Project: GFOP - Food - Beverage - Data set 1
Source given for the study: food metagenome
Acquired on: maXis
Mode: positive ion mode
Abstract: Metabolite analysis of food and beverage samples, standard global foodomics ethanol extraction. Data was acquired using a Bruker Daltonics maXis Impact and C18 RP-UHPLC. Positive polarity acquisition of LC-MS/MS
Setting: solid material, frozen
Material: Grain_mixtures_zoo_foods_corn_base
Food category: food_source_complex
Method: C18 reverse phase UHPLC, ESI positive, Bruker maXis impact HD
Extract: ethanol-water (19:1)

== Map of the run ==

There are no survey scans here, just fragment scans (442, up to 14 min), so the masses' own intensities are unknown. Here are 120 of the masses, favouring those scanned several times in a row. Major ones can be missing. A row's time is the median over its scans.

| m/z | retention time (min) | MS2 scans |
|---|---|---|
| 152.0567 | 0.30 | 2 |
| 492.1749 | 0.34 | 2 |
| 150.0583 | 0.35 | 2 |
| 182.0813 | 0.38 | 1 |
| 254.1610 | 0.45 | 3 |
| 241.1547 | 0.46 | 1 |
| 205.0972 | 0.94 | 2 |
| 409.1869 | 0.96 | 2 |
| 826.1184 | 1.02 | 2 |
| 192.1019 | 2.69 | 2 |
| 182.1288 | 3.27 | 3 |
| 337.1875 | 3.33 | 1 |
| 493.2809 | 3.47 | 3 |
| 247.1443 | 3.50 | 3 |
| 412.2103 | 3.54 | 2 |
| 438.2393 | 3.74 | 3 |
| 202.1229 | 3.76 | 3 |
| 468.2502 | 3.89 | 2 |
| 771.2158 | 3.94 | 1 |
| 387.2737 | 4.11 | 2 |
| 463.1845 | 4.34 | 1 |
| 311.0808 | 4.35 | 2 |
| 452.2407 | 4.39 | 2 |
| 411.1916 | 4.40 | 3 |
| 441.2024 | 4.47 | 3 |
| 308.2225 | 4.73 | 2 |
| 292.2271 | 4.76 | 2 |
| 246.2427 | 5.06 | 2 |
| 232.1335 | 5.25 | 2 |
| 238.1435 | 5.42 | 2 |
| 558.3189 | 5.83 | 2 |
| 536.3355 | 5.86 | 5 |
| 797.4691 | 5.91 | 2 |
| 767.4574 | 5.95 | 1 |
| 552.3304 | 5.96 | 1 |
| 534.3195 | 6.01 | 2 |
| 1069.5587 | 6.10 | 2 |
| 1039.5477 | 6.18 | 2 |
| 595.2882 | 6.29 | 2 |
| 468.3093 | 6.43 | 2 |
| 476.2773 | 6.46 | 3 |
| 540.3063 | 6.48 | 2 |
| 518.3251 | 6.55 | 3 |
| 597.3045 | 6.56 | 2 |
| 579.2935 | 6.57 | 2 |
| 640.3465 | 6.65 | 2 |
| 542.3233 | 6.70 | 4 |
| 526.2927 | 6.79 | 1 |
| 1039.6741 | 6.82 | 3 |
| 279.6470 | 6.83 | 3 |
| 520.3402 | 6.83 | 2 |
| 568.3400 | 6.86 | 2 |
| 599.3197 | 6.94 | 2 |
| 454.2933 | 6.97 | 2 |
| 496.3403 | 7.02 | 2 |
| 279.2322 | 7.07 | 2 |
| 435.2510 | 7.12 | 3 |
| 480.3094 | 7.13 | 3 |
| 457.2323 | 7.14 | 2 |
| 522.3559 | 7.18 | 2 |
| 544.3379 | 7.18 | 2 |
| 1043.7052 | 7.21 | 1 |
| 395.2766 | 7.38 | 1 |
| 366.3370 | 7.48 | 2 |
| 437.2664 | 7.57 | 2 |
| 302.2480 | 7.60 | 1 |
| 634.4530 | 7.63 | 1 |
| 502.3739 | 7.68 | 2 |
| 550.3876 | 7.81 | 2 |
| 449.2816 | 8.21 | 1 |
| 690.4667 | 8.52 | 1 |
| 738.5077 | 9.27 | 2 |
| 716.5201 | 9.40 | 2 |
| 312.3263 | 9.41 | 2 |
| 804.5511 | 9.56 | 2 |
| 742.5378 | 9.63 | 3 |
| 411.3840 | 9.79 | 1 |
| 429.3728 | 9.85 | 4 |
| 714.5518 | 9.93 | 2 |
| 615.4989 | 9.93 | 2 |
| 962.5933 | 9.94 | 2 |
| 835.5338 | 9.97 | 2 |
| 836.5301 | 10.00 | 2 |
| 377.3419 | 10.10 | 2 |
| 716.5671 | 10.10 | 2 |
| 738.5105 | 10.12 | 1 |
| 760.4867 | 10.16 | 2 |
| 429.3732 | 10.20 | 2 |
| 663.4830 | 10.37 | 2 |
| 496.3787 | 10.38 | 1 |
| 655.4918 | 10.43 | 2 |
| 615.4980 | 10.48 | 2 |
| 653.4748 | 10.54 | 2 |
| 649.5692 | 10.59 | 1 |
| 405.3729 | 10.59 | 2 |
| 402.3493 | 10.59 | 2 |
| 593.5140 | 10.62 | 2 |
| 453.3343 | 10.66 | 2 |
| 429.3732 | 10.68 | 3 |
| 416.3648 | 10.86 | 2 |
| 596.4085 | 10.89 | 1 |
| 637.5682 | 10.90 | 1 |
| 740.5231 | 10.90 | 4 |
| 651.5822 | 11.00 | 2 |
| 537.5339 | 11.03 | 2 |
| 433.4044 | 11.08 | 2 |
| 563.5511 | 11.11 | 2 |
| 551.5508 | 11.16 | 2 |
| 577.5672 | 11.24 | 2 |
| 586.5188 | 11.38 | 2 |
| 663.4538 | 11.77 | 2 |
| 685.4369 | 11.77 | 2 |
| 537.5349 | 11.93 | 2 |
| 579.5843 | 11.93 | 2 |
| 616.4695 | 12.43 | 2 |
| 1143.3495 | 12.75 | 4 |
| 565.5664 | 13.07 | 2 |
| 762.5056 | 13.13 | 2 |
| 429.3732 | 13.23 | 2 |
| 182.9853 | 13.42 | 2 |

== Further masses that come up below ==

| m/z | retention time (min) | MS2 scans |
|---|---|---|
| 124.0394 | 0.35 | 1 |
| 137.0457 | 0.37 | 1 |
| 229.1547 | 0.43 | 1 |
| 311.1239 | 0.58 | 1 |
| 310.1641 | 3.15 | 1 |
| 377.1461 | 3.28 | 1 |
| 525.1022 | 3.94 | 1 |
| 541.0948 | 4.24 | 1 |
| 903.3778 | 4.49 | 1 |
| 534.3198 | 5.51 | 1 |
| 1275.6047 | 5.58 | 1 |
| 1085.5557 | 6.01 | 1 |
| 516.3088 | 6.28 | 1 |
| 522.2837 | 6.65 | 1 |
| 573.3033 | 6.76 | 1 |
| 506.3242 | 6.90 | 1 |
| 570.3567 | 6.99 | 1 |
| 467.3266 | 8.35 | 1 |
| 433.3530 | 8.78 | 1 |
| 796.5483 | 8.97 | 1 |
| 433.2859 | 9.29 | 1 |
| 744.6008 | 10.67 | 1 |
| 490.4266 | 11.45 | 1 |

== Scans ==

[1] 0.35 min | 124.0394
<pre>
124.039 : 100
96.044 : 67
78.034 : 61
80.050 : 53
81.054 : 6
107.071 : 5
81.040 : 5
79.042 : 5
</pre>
Likely nicotinic acid, O=C(O)c1cccnc1 (C6H5NO2, [M+H]+). (p = 0.88). Class: Pyridines and derivatives.
Peaks:
124.039: C6H6NO2+ (precursor)
96.044: C5H6NO+ (CO lost)
80.050: C5H6N+ (CO2 lost)
78.034: C5H4N+ (CH2O2 lost)
Possible structures for C6H5NO2 [M+H]+ (probability):
nicotinic acid, O=C(O)c1cccnc1 0.88
something else 0.12

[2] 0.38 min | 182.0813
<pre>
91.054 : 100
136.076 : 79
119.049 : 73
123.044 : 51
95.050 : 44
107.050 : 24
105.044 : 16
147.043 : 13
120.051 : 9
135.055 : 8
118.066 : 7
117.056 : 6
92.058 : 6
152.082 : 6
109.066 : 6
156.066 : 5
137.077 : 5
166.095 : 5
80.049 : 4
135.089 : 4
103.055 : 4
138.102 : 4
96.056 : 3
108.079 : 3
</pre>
Tyrosine, C9H11NO3, [M+H]+, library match (level 2). SMILES NC(Cc1ccc(O)cc1)C(=O)O.
Peaks:
147.043: C9H7O2+ (H2O + NH3 lost)
136.076: C8H10NO+ tyrosine immonium
123.044: C7H7O2+ (C2H5NO lost)
119.049: C8H7O+ (CH5NO2 lost)
109.066: C7H9O+ (*Cc1ccc(O)cc1)
103.055: C8H7+ (CH5NO3 lost)
95.050: C6H7O+ (*c1ccc(O)cc1)
91.054: C7H7+ benzyl/tropylium

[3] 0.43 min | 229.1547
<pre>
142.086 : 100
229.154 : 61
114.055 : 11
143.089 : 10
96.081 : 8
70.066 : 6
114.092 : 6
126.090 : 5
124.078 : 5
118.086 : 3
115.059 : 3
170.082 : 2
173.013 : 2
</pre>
Tentatively Tmap, CC(C(=O)N1CCCC1C(=O)[O-])[N+](C)(C)C (C11H21N2O3, [M]+). (p = 0.69).
Peaks:
229.154: C11H21N2O3+ (precursor)
142.086: C7H12NO2+ (C4H9NO lost)
114.092: C6H12NO+ (C5H9NO2 lost)
114.055: C5H8NO2+ (C6H13NO lost)
96.081: C6H10N+ (C5H11NO3 lost)
Possible structures (probability):
Tmap, CC(C(=O)N1CCCC1C(=O)[O-])[N+](C)(C)C as [M]+ 0.69
C[N+](C)(C)CCC(=O)N1CCCC1C(=O)O as [M]+ (in silico) 0.03
something else 0.28

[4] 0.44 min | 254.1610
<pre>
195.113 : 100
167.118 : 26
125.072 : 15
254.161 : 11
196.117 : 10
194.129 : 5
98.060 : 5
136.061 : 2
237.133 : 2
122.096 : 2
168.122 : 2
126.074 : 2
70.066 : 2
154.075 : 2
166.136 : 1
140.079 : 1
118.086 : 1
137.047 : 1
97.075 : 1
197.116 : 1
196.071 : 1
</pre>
[M+H]+ of C11H19N5O2; a weak lead is Verpacamide A, NC(N)=NCCCC1NC(=O)C2CCCN2C1=O or something close to it. (p = 0.68). Class: Carboxylic acids and derivatives.
Peaks:
254.161: C11H20N5O2+ (precursor)
195.113: C10H15N2O2+ (CH5N3 lost)
194.129: C10H16N3O+ (CH4N2O lost)
167.118: C9H15N2O+ (C2H5N3O lost)
125.072: C6H9N2O+ (C5H11N3O lost)
98.060: C5H8NO+ (C6H12N4O lost)

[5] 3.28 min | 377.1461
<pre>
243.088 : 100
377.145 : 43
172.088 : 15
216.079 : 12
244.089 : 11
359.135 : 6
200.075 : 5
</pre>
C17H20N4O6, seen as [M+H]+; assigned to Riboflavin, Cc1cc2nc3c(=O)[nH]c(=O)nc-3n(CC(O)C(O)C(O)CO)c2cc1C. (p = 0.95). Class: Pteridines and derivatives.
Peaks:
377.145: C17H21N4O6+ (precursor)
359.135: C17H19N4O5+ (H2O lost)
243.088: C12H11N4O2+ (*n1c2nc(=O)[nH]c(=O)c-2nc2cc(C)c(C)cc21)
216.079: C13H12O3+•
172.088: C10H10N3+
Possible structures for C17H20N4O6 [M+H]+ (probability):
Riboflavin, Cc1cc2nc3c(=O)[nH]c(=O)nc-3n(CC(O)C(O)C(O)CO)c2cc1C 0.95
something else 0.05

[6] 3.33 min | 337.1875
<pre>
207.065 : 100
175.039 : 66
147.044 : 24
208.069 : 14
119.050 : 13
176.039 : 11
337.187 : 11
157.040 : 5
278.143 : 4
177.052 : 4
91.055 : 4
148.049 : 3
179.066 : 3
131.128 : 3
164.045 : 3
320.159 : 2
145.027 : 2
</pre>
Tentatively Sinapoylagmatine, COc1cc(C=CC(=O)NCCCCN=C(N)N)cc(OC)c1O (C16H24N4O4, [M+H]+). (p = 0.66). Class: Cinnamic acids and derivatives.
Peaks:
337.187: C16H25N4O4+ (precursor)
207.065: C11H11O4+ (C5H14N4 lost)
175.039: C10H7O3+ (C6H18N4O lost)
157.040: C9H5N2O+
147.044: C9H7O2+ (C7H18N4O2 lost)
119.050: C8H7O+
Possible structures for C16H24N4O4 [M+H]+ (probability):
Sinapoylagmatine, COc1cc(C=CC(=O)NCCCCN=C(N)N)cc(OC)c1O 0.66
something else 0.34

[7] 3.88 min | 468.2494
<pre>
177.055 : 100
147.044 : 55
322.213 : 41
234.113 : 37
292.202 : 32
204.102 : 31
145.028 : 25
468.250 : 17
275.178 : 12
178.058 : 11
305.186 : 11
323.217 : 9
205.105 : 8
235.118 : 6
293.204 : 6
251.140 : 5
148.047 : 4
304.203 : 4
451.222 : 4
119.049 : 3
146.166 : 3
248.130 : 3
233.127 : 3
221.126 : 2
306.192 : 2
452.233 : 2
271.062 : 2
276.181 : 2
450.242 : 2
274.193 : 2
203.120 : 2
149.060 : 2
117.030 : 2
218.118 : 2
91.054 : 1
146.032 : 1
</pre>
[M+H]+ of C26H33N3O5; a weak lead is COc1cc(C=CC(=O)NCCCCN(CCCN)C(=O)C=Cc2ccc(O)cc2)ccc1O or something close to it. (p = 0.53). Class: Cinnamic acids and derivatives.
Peaks:
468.250: C26H34N3O5+ (precursor)
322.213: C17H28N3O3+ (C9H6O2 lost)
305.186: C17H25N2O3+ (C9H9NO2 lost)
292.202: C16H26N3O2+ (C10H8O3 lost)
251.140: C13H19N2O3+
234.113: C13H16NO3+
204.102: C12H14NO2+
177.055: C10H9O3+
147.044: C9H7O2+
145.028: C9H5O2+
Possible structures for C26H33N3O5 [M+H]+ (probability):
COc1cc(C=CC(=O)NCCCCN(CCCN)C(=O)C=Cc2ccc(O)cc2)ccc1O 0.12
COc1cc(C=CC(=O)NCCCCNCCCNC(=O)C=Cc2ccc(O)cc2)ccc1O 0.11
COc1cc(C=CC(=O)N(CCCCN)CCCNC(=O)C=Cc2ccc(O)cc2)ccc1O 0.10
COc1cc(C=CC(=O)NCCCNCCCCNC(=O)C=Cc2ccc(O)cc2)ccc1O 0.05
something else 0.62

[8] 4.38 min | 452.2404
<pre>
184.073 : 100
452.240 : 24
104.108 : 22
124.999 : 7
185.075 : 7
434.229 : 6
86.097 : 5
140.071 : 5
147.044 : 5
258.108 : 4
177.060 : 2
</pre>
A weak lead: LPC 12:2;O, C20H38NO8P, [M+H]+. (p = 0.80).
Peaks:
452.240: C20H39NO8P+ (precursor)
434.229: C20H37NO7P+ (H2O lost)
184.073: C5H15NO4P+
147.044: C9H7O2+
140.071: C7H10NO2+
124.999: C2H6O4P+
104.108: C5H14NO+
86.097: C5H12N+

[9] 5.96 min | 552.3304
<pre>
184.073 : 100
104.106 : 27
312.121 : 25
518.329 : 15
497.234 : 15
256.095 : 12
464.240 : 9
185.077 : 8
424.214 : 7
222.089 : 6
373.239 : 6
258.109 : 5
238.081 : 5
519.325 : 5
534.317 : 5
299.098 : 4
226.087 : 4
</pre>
A weak lead: LPC 18:2;O2, C26H50NO9P, [M+H]+. (p = 0.90).
Peaks:
534.317: C26H49NO8P+ (H2O lost)
464.240: C21H39NO8P+ (C5H12O lost)
373.239: C23H33O4+
312.121: C11H23NO7P+
258.109: C8H21NO6P+
256.095: C8H19NO6P+
226.087: C14H12NO2+
222.089: C8H17NO4P+
184.073: C5H15NO4P+

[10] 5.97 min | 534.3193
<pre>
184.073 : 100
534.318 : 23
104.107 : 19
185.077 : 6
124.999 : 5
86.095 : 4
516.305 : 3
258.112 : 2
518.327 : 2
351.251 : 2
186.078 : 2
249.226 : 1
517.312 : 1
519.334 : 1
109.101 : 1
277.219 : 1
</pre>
Appears at about the same time as scan 9, and together they fit one molecule, C26H50NO9P, as [M+H]+ there and [M+H-H2O]+ here. From this scan alone: Probably PC 18:2, C26H48NO8P, as [M+H]+. (p = 0.86).
Peaks:
534.318: C26H49NO8P+ (precursor)
184.073: C5H15NO4P+
124.999: C2H6O4P+
104.107: C5H14NO+

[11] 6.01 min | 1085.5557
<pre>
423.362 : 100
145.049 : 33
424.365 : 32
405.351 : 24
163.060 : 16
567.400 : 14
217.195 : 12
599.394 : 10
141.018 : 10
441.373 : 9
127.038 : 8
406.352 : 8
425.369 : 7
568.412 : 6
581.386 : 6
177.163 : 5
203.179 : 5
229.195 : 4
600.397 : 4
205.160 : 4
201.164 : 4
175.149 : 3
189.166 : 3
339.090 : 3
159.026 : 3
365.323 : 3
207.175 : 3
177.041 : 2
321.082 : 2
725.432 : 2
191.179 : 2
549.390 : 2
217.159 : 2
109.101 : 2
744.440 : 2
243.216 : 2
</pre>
[M+H]+ of C54H84O22; a weak lead is CC1=C(O)C(=O)CC(OC2CC(C)(C)CC3C4=CCC5C6(C)CCC(OC7OC(C(=O)O)C(O)C(O)C7OC7OC(CO)C(O)C(O)C7OC7OC(CO)C(O)C(O)C7O)C(C)(CO)C6CCC5(C)C4(C)CCC23C)O1 or something close to it. (p = 0.70). Class: Prenol lipids.
Peaks:
599.394: C36H55O7+
441.373: C30H49O2+
423.362: C30H47O+
405.351: C30H45+
229.195: C17H25+
217.195: C16H25+
203.179: C15H23+
177.163: C13H21+
163.060: C6H11O5+
145.049: C6H9O4+
141.018: C6H5O4+
127.038: C6H7O3+

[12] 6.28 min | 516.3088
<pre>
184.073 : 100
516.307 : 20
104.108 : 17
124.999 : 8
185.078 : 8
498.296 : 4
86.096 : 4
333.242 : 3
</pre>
Lipid: LPC 18:4 (C26H46NO7P, [M+H]+).
Peaks:
516.307: C26H47NO7P+ (precursor)
498.296: C26H45NO6P+ (H2O lost)
184.073: C5H15NO4P+
124.999: C2H6O4P+
104.108: C5H14NO+
86.096: C5H12N+

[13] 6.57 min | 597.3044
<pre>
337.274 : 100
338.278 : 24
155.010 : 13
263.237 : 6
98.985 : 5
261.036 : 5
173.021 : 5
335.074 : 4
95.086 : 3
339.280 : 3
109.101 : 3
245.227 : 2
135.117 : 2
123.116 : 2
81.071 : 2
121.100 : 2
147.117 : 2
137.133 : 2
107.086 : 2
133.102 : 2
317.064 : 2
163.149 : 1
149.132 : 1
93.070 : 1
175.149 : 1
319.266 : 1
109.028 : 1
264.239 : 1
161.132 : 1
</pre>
A weak lead: LPI 18:2, C27H49O12P, [M+H]+. (p = 0.67).
Peaks:
337.274: C21H37O3+
263.237: C18H31O+
261.036: C6H14O9P+
173.021: C3H10O6P+
155.010: C3H8O5P+
98.985: H4O4P+

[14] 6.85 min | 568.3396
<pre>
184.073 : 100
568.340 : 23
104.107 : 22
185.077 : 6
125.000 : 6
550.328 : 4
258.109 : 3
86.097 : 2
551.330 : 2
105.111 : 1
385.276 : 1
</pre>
[M+H]+ of LPC 22:6, C30H50NO7P (rule-based lipid annotation). Double-bond position and branching are not determined.
Peaks:
568.340: C30H51NO7P+ (precursor)
550.328: C30H49NO6P+ (H2O lost)
184.073: C5H15NO4P+
125.000: C2H6O4P+
104.107: C5H14NO+

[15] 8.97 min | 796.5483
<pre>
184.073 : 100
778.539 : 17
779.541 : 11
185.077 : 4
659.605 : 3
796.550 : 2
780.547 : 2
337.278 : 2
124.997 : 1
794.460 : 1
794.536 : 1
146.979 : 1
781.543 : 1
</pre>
Probably PC 36:5;O, C44H78NO9P, as [M+H]+. (p = 0.88).
Peaks:
796.550: C44H79NO9P+ (precursor)
778.539: C44H77NO8P+ (H2O lost)
184.073: C5H15NO4P+

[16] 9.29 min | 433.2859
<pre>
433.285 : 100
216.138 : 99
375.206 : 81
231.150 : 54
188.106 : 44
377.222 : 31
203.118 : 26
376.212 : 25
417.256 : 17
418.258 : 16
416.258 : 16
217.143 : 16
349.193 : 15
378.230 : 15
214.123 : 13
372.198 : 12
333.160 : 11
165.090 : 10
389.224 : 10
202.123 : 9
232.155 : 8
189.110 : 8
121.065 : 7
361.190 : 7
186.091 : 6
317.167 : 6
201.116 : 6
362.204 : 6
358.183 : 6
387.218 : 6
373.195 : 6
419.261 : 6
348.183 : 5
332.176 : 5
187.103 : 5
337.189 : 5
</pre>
Likely CCOc1ccc2c(c1)C(C)=CC(C)(C)N2c1cc(OCC)cc2c1NC(C)(C)C=C2C (C28H36N2O2, [M+H]+). (p = 0.72). Class: Quinolines and derivatives.
Peaks:
433.285: C28H37N2O2+ (precursor)
416.258: C28H34NO2+ (NH3 lost)
389.224: C25H29N2O2+ (C3H8 lost)
378.230: C24H30N2O2+•
377.222: C24H29N2O2+ (C4H8 lost)
375.206: C24H27N2O2+ (C4H10 lost)
361.190: C23H25N2O2+ (C5H12 lost)
349.193: C22H25N2O2+ (C6H12 lost)
333.160: C21H21N2O2+ (C7H16 lost)
231.150: C14H19N2O+
216.138: C14H18NO+
214.123: C14H16NO+
203.118: C12H15N2O+
202.123: C13H16NO+
188.106: C12H14NO+
186.091: C12H12NO+
165.090: C10H13O2+
121.065: C8H9O+
Possible structures for C28H36N2O2 [M+H]+ (probability):
CCOc1ccc2c(c1)C(C)=CC(C)(C)N2c1cc(OCC)cc2c1NC(C)(C)C=C2C 0.72
something else 0.28

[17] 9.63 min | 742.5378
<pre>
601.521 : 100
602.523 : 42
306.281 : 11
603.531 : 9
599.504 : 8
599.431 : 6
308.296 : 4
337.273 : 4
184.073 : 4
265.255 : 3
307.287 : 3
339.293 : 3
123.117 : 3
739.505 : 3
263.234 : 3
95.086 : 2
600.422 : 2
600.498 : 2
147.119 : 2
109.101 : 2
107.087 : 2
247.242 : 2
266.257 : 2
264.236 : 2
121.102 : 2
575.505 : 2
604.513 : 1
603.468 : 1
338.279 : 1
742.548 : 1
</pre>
[M+H]+ of PE 36:3, C41H76NO8P (rule-based lipid annotation).
Peaks:
601.521: C39H69O4+ (C2H8NO4P lost)
599.504: C39H67O4+
308.296: C20H38NO+

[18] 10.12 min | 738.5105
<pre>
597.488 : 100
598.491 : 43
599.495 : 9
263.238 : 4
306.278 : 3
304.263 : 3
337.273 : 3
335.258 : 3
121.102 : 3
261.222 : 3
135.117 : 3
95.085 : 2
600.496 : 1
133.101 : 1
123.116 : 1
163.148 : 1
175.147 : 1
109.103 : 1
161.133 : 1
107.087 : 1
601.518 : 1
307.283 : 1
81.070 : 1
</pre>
Level 3: PE 36:5 | C41H72NO8P | [M+H]+.
Peaks:
597.488: C39H65O4+ (C2H8NO4P lost)
263.238: C18H31O+

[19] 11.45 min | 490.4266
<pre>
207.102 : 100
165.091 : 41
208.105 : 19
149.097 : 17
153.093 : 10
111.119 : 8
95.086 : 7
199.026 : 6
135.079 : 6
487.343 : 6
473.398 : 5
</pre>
C31H52O3, [M+NH4]+: alpha-TOCHOPHERYL ACETATE or an isomer (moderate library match). CC(=O)Oc1c(C)c(C)c2c(c1C)CCC(C)(CCCC(C)CCCC(C)CCCC(C)C)O2 Chain, branch and double-bond positions are not determined.
Peaks:
207.102: C12H15O3+
165.091: C10H13O2+
149.097: C10H13O+

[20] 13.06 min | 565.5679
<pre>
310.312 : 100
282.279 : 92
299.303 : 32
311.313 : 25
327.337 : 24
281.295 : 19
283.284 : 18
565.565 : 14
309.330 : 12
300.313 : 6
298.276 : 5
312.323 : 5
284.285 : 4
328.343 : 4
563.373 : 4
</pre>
[M+H]+ of C36H72N2O2; a weak lead is N-[2-(hexadecanoylamino)ethyl]octadecanamide, CCCCCCCCCCCCCCCCCC(=O)NCCNC(=O)CCCCCCCCCCCCCCC or something close to it. (p = 0.64). Class: Fatty Acyls.
Peaks:
565.565: C36H73N2O2+ (precursor)
327.337: C20H43N2O+
310.312: C20H40NO+
282.279: C18H36NO+
281.295: C18H37N2+

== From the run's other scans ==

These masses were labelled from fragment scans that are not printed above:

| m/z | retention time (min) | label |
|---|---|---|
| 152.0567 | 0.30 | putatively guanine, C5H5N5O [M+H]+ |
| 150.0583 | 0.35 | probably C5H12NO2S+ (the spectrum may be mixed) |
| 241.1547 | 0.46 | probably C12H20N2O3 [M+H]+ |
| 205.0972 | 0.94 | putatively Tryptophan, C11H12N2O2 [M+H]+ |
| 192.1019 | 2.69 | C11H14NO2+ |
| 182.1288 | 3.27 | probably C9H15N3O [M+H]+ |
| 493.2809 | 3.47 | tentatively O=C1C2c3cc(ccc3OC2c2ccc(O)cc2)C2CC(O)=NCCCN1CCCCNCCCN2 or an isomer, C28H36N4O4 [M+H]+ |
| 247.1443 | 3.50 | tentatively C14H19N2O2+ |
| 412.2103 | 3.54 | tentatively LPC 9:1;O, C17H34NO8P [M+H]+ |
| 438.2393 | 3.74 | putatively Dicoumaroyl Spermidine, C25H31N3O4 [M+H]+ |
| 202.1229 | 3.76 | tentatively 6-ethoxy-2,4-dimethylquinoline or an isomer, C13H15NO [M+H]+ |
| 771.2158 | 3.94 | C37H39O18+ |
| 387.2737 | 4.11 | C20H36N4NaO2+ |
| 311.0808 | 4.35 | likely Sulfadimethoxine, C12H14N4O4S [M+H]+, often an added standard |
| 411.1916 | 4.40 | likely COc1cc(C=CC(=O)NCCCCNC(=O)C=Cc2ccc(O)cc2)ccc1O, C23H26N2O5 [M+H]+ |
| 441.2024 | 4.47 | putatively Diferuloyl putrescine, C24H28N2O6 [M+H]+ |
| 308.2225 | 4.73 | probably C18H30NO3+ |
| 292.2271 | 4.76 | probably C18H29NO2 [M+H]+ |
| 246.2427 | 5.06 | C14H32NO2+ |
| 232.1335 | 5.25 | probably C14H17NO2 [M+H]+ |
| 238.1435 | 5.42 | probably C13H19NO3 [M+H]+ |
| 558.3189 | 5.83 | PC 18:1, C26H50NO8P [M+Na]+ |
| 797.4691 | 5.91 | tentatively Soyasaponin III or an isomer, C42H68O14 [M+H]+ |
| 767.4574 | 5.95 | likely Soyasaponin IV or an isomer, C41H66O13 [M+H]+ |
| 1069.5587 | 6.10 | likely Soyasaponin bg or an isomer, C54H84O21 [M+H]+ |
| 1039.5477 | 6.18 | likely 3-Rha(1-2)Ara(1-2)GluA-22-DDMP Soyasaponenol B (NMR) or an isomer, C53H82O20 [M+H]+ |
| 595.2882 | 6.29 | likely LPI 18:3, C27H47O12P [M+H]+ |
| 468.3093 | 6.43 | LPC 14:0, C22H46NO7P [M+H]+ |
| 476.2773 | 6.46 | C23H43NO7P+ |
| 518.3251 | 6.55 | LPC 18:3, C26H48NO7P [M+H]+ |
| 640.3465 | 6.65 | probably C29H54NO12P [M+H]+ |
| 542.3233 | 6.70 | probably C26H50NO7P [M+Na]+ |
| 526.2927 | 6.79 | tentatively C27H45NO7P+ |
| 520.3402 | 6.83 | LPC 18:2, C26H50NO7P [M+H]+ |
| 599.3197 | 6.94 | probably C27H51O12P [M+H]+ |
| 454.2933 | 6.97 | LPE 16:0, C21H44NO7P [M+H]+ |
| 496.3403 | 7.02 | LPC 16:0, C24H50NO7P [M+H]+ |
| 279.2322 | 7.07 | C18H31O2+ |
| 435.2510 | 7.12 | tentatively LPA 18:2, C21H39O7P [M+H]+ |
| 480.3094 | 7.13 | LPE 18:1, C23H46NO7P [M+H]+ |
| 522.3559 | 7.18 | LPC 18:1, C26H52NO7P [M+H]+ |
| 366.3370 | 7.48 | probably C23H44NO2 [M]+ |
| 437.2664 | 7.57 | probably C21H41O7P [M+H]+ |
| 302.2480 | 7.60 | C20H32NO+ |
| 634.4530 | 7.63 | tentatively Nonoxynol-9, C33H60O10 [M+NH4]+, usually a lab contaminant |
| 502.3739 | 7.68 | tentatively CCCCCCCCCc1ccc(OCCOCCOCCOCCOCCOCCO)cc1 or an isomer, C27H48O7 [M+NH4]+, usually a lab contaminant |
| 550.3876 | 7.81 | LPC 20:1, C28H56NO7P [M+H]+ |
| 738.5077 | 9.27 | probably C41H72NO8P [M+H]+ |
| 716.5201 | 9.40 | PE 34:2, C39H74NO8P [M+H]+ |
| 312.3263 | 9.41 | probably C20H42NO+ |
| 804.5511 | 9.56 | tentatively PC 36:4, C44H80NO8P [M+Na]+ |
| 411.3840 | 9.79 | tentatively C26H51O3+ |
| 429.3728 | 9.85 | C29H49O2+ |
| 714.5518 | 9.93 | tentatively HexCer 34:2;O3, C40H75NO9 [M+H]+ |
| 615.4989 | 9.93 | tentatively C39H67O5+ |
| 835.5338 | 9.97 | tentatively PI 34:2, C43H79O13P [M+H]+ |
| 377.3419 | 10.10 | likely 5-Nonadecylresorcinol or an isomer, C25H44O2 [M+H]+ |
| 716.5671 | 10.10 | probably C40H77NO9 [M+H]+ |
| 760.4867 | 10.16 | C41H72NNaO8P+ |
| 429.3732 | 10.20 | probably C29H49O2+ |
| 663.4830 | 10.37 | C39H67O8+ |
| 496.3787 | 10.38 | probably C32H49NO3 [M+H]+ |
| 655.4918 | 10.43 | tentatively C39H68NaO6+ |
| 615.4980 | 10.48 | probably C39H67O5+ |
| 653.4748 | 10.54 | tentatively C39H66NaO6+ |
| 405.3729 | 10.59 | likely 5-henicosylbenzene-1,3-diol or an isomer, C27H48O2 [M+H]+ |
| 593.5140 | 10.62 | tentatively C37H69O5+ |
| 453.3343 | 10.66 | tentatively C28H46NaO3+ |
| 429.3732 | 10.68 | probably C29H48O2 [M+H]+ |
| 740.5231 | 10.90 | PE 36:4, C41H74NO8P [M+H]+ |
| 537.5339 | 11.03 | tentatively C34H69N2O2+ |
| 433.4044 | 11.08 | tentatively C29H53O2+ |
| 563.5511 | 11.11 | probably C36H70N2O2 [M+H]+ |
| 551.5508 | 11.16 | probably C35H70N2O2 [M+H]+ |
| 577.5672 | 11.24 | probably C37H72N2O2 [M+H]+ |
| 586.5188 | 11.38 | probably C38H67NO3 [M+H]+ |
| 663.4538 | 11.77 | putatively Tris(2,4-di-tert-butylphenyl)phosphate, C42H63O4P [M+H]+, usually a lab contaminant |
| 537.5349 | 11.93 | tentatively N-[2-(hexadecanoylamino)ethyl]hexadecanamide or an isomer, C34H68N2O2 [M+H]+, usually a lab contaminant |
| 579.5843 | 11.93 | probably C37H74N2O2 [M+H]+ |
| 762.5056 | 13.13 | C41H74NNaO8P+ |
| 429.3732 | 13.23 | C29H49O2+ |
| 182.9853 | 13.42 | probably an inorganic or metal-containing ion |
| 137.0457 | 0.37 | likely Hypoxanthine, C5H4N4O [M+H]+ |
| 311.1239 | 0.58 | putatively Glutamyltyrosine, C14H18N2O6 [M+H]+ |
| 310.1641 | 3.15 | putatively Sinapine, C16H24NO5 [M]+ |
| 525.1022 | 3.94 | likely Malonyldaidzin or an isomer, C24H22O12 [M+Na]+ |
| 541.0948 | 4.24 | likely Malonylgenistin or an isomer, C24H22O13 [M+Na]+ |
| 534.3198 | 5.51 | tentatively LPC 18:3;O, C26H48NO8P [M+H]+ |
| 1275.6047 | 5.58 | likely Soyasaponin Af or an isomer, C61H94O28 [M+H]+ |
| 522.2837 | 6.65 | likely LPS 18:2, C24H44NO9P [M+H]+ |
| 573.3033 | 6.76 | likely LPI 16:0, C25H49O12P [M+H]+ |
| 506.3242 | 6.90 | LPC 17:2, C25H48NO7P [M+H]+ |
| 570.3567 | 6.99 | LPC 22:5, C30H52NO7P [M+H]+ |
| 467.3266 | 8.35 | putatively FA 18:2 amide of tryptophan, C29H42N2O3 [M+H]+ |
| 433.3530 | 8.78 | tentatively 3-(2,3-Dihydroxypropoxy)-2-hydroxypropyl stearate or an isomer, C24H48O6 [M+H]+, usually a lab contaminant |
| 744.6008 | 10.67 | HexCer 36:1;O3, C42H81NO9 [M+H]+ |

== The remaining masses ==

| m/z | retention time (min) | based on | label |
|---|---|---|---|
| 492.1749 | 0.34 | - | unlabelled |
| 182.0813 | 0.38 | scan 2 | putatively Tyrosine, C9H11NO3 [M+H]+ |
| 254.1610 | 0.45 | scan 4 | tentatively Verpacamide A or an isomer, C11H19N5O2 [M+H]+ |
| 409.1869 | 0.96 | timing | probably [2M+H]+ of the molecule that gives 205.0972 (putatively Tryptophan) |
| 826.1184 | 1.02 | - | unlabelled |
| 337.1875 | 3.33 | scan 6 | tentatively Sinapoylagmatine, C16H24N4O4 [M+H]+ |
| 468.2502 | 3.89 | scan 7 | tentatively COc1cc(C=CC(=O)NCCCCN(CCCN)C(=O)C=Cc2ccc(O)cc2)ccc1O or an isomer, C26H33N3O5 [M+H]+ |
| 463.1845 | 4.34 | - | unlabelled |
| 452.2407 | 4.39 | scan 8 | tentatively LPC 12:2;O, C20H38NO8P [M+H]+ |
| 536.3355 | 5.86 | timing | probably [M+H]+ of the molecule that gives 558.3189 (PC 18:1) |
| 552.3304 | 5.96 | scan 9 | tentatively LPC 18:2;O2, C26H50NO9P [M+H]+ |
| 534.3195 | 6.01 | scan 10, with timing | likely PC 18:2, C26H48NO8P [M+H]+, though it may just be [M+H-H2O]+ of the molecule that gives 552.3304 (tentatively LPC 18:2;O2) |
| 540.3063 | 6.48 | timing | probably [M+Na]+ of the molecule that gives 518.3251 (LPC 18:3) |
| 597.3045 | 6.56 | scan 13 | tentatively LPI 18:2, C27H49O12P [M+H]+ |
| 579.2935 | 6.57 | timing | probably [M+H-H2O]+ of the molecule that gives 597.3045 (tentatively LPI 18:2) |
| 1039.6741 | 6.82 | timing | probably [2M+H]+ of the molecule that gives 520.3402 (LPC 18:2) |
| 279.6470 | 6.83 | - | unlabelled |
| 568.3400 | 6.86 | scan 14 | LPC 22:6, C30H50NO7P [M+H]+ |
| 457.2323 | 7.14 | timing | probably [M+Na]+ of the molecule that gives 435.2510 (tentatively LPA 18:2) |
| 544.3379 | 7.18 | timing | probably [M+Na]+ of the molecule that gives 522.3559 (LPC 18:1) |
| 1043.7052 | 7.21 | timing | probably [2M+H]+ of the molecule that gives 522.3559 (LPC 18:1) |
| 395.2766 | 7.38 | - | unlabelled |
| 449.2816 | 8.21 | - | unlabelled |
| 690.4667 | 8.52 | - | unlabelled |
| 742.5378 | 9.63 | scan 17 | PE 36:3, C41H76NO8P [M+H]+ |
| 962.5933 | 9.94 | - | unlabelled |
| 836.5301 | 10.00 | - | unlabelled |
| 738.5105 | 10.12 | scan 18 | PE 36:5, C41H72NO8P [M+H]+ |
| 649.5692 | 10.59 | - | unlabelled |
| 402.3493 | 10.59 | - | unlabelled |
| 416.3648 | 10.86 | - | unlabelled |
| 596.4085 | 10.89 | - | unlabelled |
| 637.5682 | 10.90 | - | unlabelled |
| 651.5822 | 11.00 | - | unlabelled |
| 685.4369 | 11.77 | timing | probably [M+Na]+ of the molecule that gives 663.4538 (putatively Tris(2,4-di-tert-butylphenyl)phosphate), usually a lab contaminant |
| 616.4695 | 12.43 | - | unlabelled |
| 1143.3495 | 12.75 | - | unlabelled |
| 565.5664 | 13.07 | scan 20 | tentatively N-[2-(hexadecanoylamino)ethyl]octadecanamide or an isomer, C36H72N2O2 [M+H]+, usually a lab contaminant |
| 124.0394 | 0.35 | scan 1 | likely nicotinic acid, C6H5NO2 [M+H]+ |
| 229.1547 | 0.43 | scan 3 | tentatively Tmap, C11H21N2O3 [M]+ |
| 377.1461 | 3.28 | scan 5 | Riboflavin, C17H20N4O6 [M+H]+ |
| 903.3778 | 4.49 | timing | probably [2M+Na]+ of the molecule that gives 441.2024 (putatively Diferuloyl putrescine) |
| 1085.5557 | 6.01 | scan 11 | tentatively CC1=C(O)C(=O)CC(OC2CC(C)(C)CC3C4=CCC5C6(C)CCC(OC7OC(C(=O)O)C(O)C(O)C7OC7OC(CO)C(O)C(O)C7OC7OC(CO)C(O)C(O)C7O)C(C)(CO)C6CCC5(C)C4(C)CCC23C)O1 or an isomer, C54H84O22 [M+H]+ |
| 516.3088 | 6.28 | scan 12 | LPC 18:4, C26H46NO7P [M+H]+ |
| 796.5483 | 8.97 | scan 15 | likely PC 36:5;O, C44H78NO9P [M+H]+ |
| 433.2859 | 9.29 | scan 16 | likely CCOc1ccc2c(c1)C(C)=CC(C)(C)N2c1cc(OCC)cc2c1NC(C)(C)C=C2C, C28H36N2O2 [M+H]+, usually a lab contaminant |
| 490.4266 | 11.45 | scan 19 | tentatively alpha-TOCHOPHERYL ACETATE or an isomer, C31H52O3 [M+NH4]+ |

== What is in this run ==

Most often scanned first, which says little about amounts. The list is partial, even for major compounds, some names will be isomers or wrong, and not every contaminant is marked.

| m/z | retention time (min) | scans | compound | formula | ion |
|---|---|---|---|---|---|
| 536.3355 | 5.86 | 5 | PC 18:1 | C26H50NO8P | probably [M+H]+ |
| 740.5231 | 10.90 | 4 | PE 36:4 | C41H74NO8P | [M+H]+ |
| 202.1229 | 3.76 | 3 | tentatively 6-ethoxy-2,4-dimethylquinoline or an isomer | C13H15NO | [M+H]+ |
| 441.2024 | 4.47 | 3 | putatively Diferuloyl putrescine | C24H28N2O6 | [M+H]+ |
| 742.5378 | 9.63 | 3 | PE 36:3 | C41H76NO8P | [M+H]+ |
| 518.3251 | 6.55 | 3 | LPC 18:3 | C26H48NO7P | [M+H]+ |
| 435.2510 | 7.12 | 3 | tentatively LPA 18:2 | C21H39O7P | [M+H]+ |
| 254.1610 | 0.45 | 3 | tentatively Verpacamide A or an isomer | C11H19N5O2 | [M+H]+ |
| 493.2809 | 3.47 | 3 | tentatively O=C1C2c3cc(ccc3OC2c2ccc(O)cc2)C2CC(O)=NCCCN1CCCCNCCCN2 or an isomer | C28H36N4O4 | [M+H]+ |
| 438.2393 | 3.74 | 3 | putatively Dicoumaroyl Spermidine | C25H31N3O4 | [M+H]+ |
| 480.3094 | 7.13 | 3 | LPE 18:1 | C23H46NO7P | [M+H]+ |
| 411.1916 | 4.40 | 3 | likely COc1cc(C=CC(=O)NCCCCNC(=O)C=Cc2ccc(O)cc2)ccc1O | C23H26N2O5 | [M+H]+ |
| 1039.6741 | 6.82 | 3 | LPC 18:2 | C26H50NO7P | probably [2M+H]+ |
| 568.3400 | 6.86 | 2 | LPC 22:6 | C30H50NO7P | [M+H]+ |
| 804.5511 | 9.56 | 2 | tentatively PC 36:4 | C44H80NO8P | [M+Na]+ |
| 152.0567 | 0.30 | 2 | putatively guanine | C5H5N5O | [M+H]+ |
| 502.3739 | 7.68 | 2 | tentatively CCCCCCCCCc1ccc(OCCOCCOCCOCCOCCOCCO)cc1 or an isomer, usually a lab contaminant | C27H48O7 | [M+NH4]+ |
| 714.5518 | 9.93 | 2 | tentatively HexCer 34:2;O3 | C40H75NO9 | [M+H]+ |
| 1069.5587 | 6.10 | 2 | likely Soyasaponin bg or an isomer | C54H84O21 | [M+H]+ |
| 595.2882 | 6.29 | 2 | likely LPI 18:3 | C27H47O12P | [M+H]+ |
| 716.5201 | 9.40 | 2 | PE 34:2 | C39H74NO8P | [M+H]+ |
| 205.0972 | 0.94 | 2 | putatively Tryptophan | C11H12N2O2 | [M+H]+ |
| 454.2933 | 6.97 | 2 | LPE 16:0 | C21H44NO7P | [M+H]+ |
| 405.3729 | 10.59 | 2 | likely 5-henicosylbenzene-1,3-diol or an isomer | C27H48O2 | [M+H]+ |
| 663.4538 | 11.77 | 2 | putatively Tris(2,4-di-tert-butylphenyl)phosphate, usually a lab contaminant | C42H63O4P | [M+H]+ |
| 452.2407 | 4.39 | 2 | tentatively LPC 12:2;O | C20H38NO8P | [M+H]+ |
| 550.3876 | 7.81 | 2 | LPC 20:1 | C28H56NO7P | [M+H]+ |
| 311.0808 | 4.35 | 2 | likely Sulfadimethoxine, often an added standard | C12H14N4O4S | [M+H]+ |
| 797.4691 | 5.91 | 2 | tentatively Soyasaponin III or an isomer | C42H68O14 | [M+H]+ |
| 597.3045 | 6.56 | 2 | tentatively LPI 18:2 | C27H49O12P | [M+H]+ |
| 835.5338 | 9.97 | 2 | tentatively PI 34:2 | C43H79O13P | [M+H]+ |
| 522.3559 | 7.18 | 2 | LPC 18:1 | C26H52NO7P | [M+H]+ |
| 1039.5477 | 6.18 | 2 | likely 3-Rha(1-2)Ara(1-2)GluA-22-DDMP Soyasaponenol B (NMR) or an isomer | C53H82O20 | [M+H]+ |
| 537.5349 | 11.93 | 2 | tentatively N-[2-(hexadecanoylamino)ethyl]hexadecanamide or an isomer, usually a lab contaminant | C34H68N2O2 | [M+H]+ |
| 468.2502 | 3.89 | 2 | tentatively COc1cc(C=CC(=O)NCCCCN(CCCN)C(=O)C=Cc2ccc(O)cc2)ccc1O or an isomer | C26H33N3O5 | [M+H]+ |
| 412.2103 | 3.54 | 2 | tentatively LPC 9:1;O | C17H34NO8P | [M+H]+ |
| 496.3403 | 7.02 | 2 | LPC 16:0 | C24H50NO7P | [M+H]+ |
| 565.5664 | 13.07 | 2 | tentatively N-[2-(hexadecanoylamino)ethyl]octadecanamide or an isomer, usually a lab contaminant | C36H72N2O2 | [M+H]+ |
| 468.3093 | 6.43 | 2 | LPC 14:0 | C22H46NO7P | [M+H]+ |
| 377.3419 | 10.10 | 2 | likely 5-Nonadecylresorcinol or an isomer | C25H44O2 | [M+H]+ |
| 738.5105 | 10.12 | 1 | PE 36:5 | C41H72NO8P | [M+H]+ |
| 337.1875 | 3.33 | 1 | tentatively Sinapoylagmatine | C16H24N4O4 | [M+H]+ |
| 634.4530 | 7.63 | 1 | tentatively Nonoxynol-9, usually a lab contaminant | C33H60O10 | [M+NH4]+ |
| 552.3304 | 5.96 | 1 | tentatively LPC 18:2;O2 | C26H50NO9P | [M+H]+ |
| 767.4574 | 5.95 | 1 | likely Soyasaponin IV or an isomer | C41H66O13 | [M+H]+ |
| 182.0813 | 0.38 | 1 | putatively Tyrosine | C9H11NO3 | [M+H]+ |
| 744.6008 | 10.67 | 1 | HexCer 36:1;O3 | C42H81NO9 | [M+H]+ |
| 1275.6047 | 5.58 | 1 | likely Soyasaponin Af or an isomer | C61H94O28 | [M+H]+ |
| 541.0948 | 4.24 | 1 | likely Malonylgenistin or an isomer | C24H22O13 | [M+Na]+ |
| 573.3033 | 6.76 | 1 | likely LPI 16:0 | C25H49O12P | [M+H]+ |
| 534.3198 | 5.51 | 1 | tentatively LPC 18:3;O | C26H48NO8P | [M+H]+ |
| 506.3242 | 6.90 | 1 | LPC 17:2 | C25H48NO7P | [M+H]+ |
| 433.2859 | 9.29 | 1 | likely CCOc1ccc2c(c1)C(C)=CC(C)(C)N2c1cc(OCC)cc2c1NC(C)(C)C=C2C, usually a lab contaminant | C28H36N2O2 | [M+H]+ |
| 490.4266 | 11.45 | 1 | tentatively alpha-TOCHOPHERYL ACETATE or an isomer | C31H52O3 | [M+NH4]+ |
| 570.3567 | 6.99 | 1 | LPC 22:5 | C30H52NO7P | [M+H]+ |
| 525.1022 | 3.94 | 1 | likely Malonyldaidzin or an isomer | C24H22O12 | [M+Na]+ |
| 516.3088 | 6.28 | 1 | LPC 18:4 | C26H46NO7P | [M+H]+ |
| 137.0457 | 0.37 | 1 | likely Hypoxanthine | C5H4N4O | [M+H]+ |
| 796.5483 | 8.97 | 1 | likely PC 36:5;O | C44H78NO9P | [M+H]+ |
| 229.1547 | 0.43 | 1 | tentatively Tmap | C11H21N2O3 | [M]+ |
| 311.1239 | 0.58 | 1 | putatively Glutamyltyrosine | C14H18N2O6 | [M+H]+ |
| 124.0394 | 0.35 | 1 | likely nicotinic acid | C6H5NO2 | [M+H]+ |
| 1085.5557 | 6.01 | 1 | tentatively CC1=C(O)C(=O)CC(OC2CC(C)(C)CC3C4=CCC5C6(C)CCC(OC7OC(C(=O)O)C(O)C(O)C7OC7OC(CO)C(O)C(O)C7OC7OC(CO)C(O)C(O)C7O)C(C)(CO)C6CCC5(C)C4(C)CCC23C)O1 or an isomer | C54H84O22 | [M+H]+ |
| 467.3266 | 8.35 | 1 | putatively FA 18:2 amide of tryptophan | C29H42N2O3 | [M+H]+ |
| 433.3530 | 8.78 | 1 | tentatively 3-(2,3-Dihydroxypropoxy)-2-hydroxypropyl stearate or an isomer, usually a lab contaminant | C24H48O6 | [M+H]+ |
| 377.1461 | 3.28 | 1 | Riboflavin | C17H20N4O6 | [M+H]+ |
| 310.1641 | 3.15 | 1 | putatively Sinapine | C16H24NO5 | [M]+ |
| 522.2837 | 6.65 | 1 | likely LPS 18:2 | C24H44NO9P | [M+H]+ |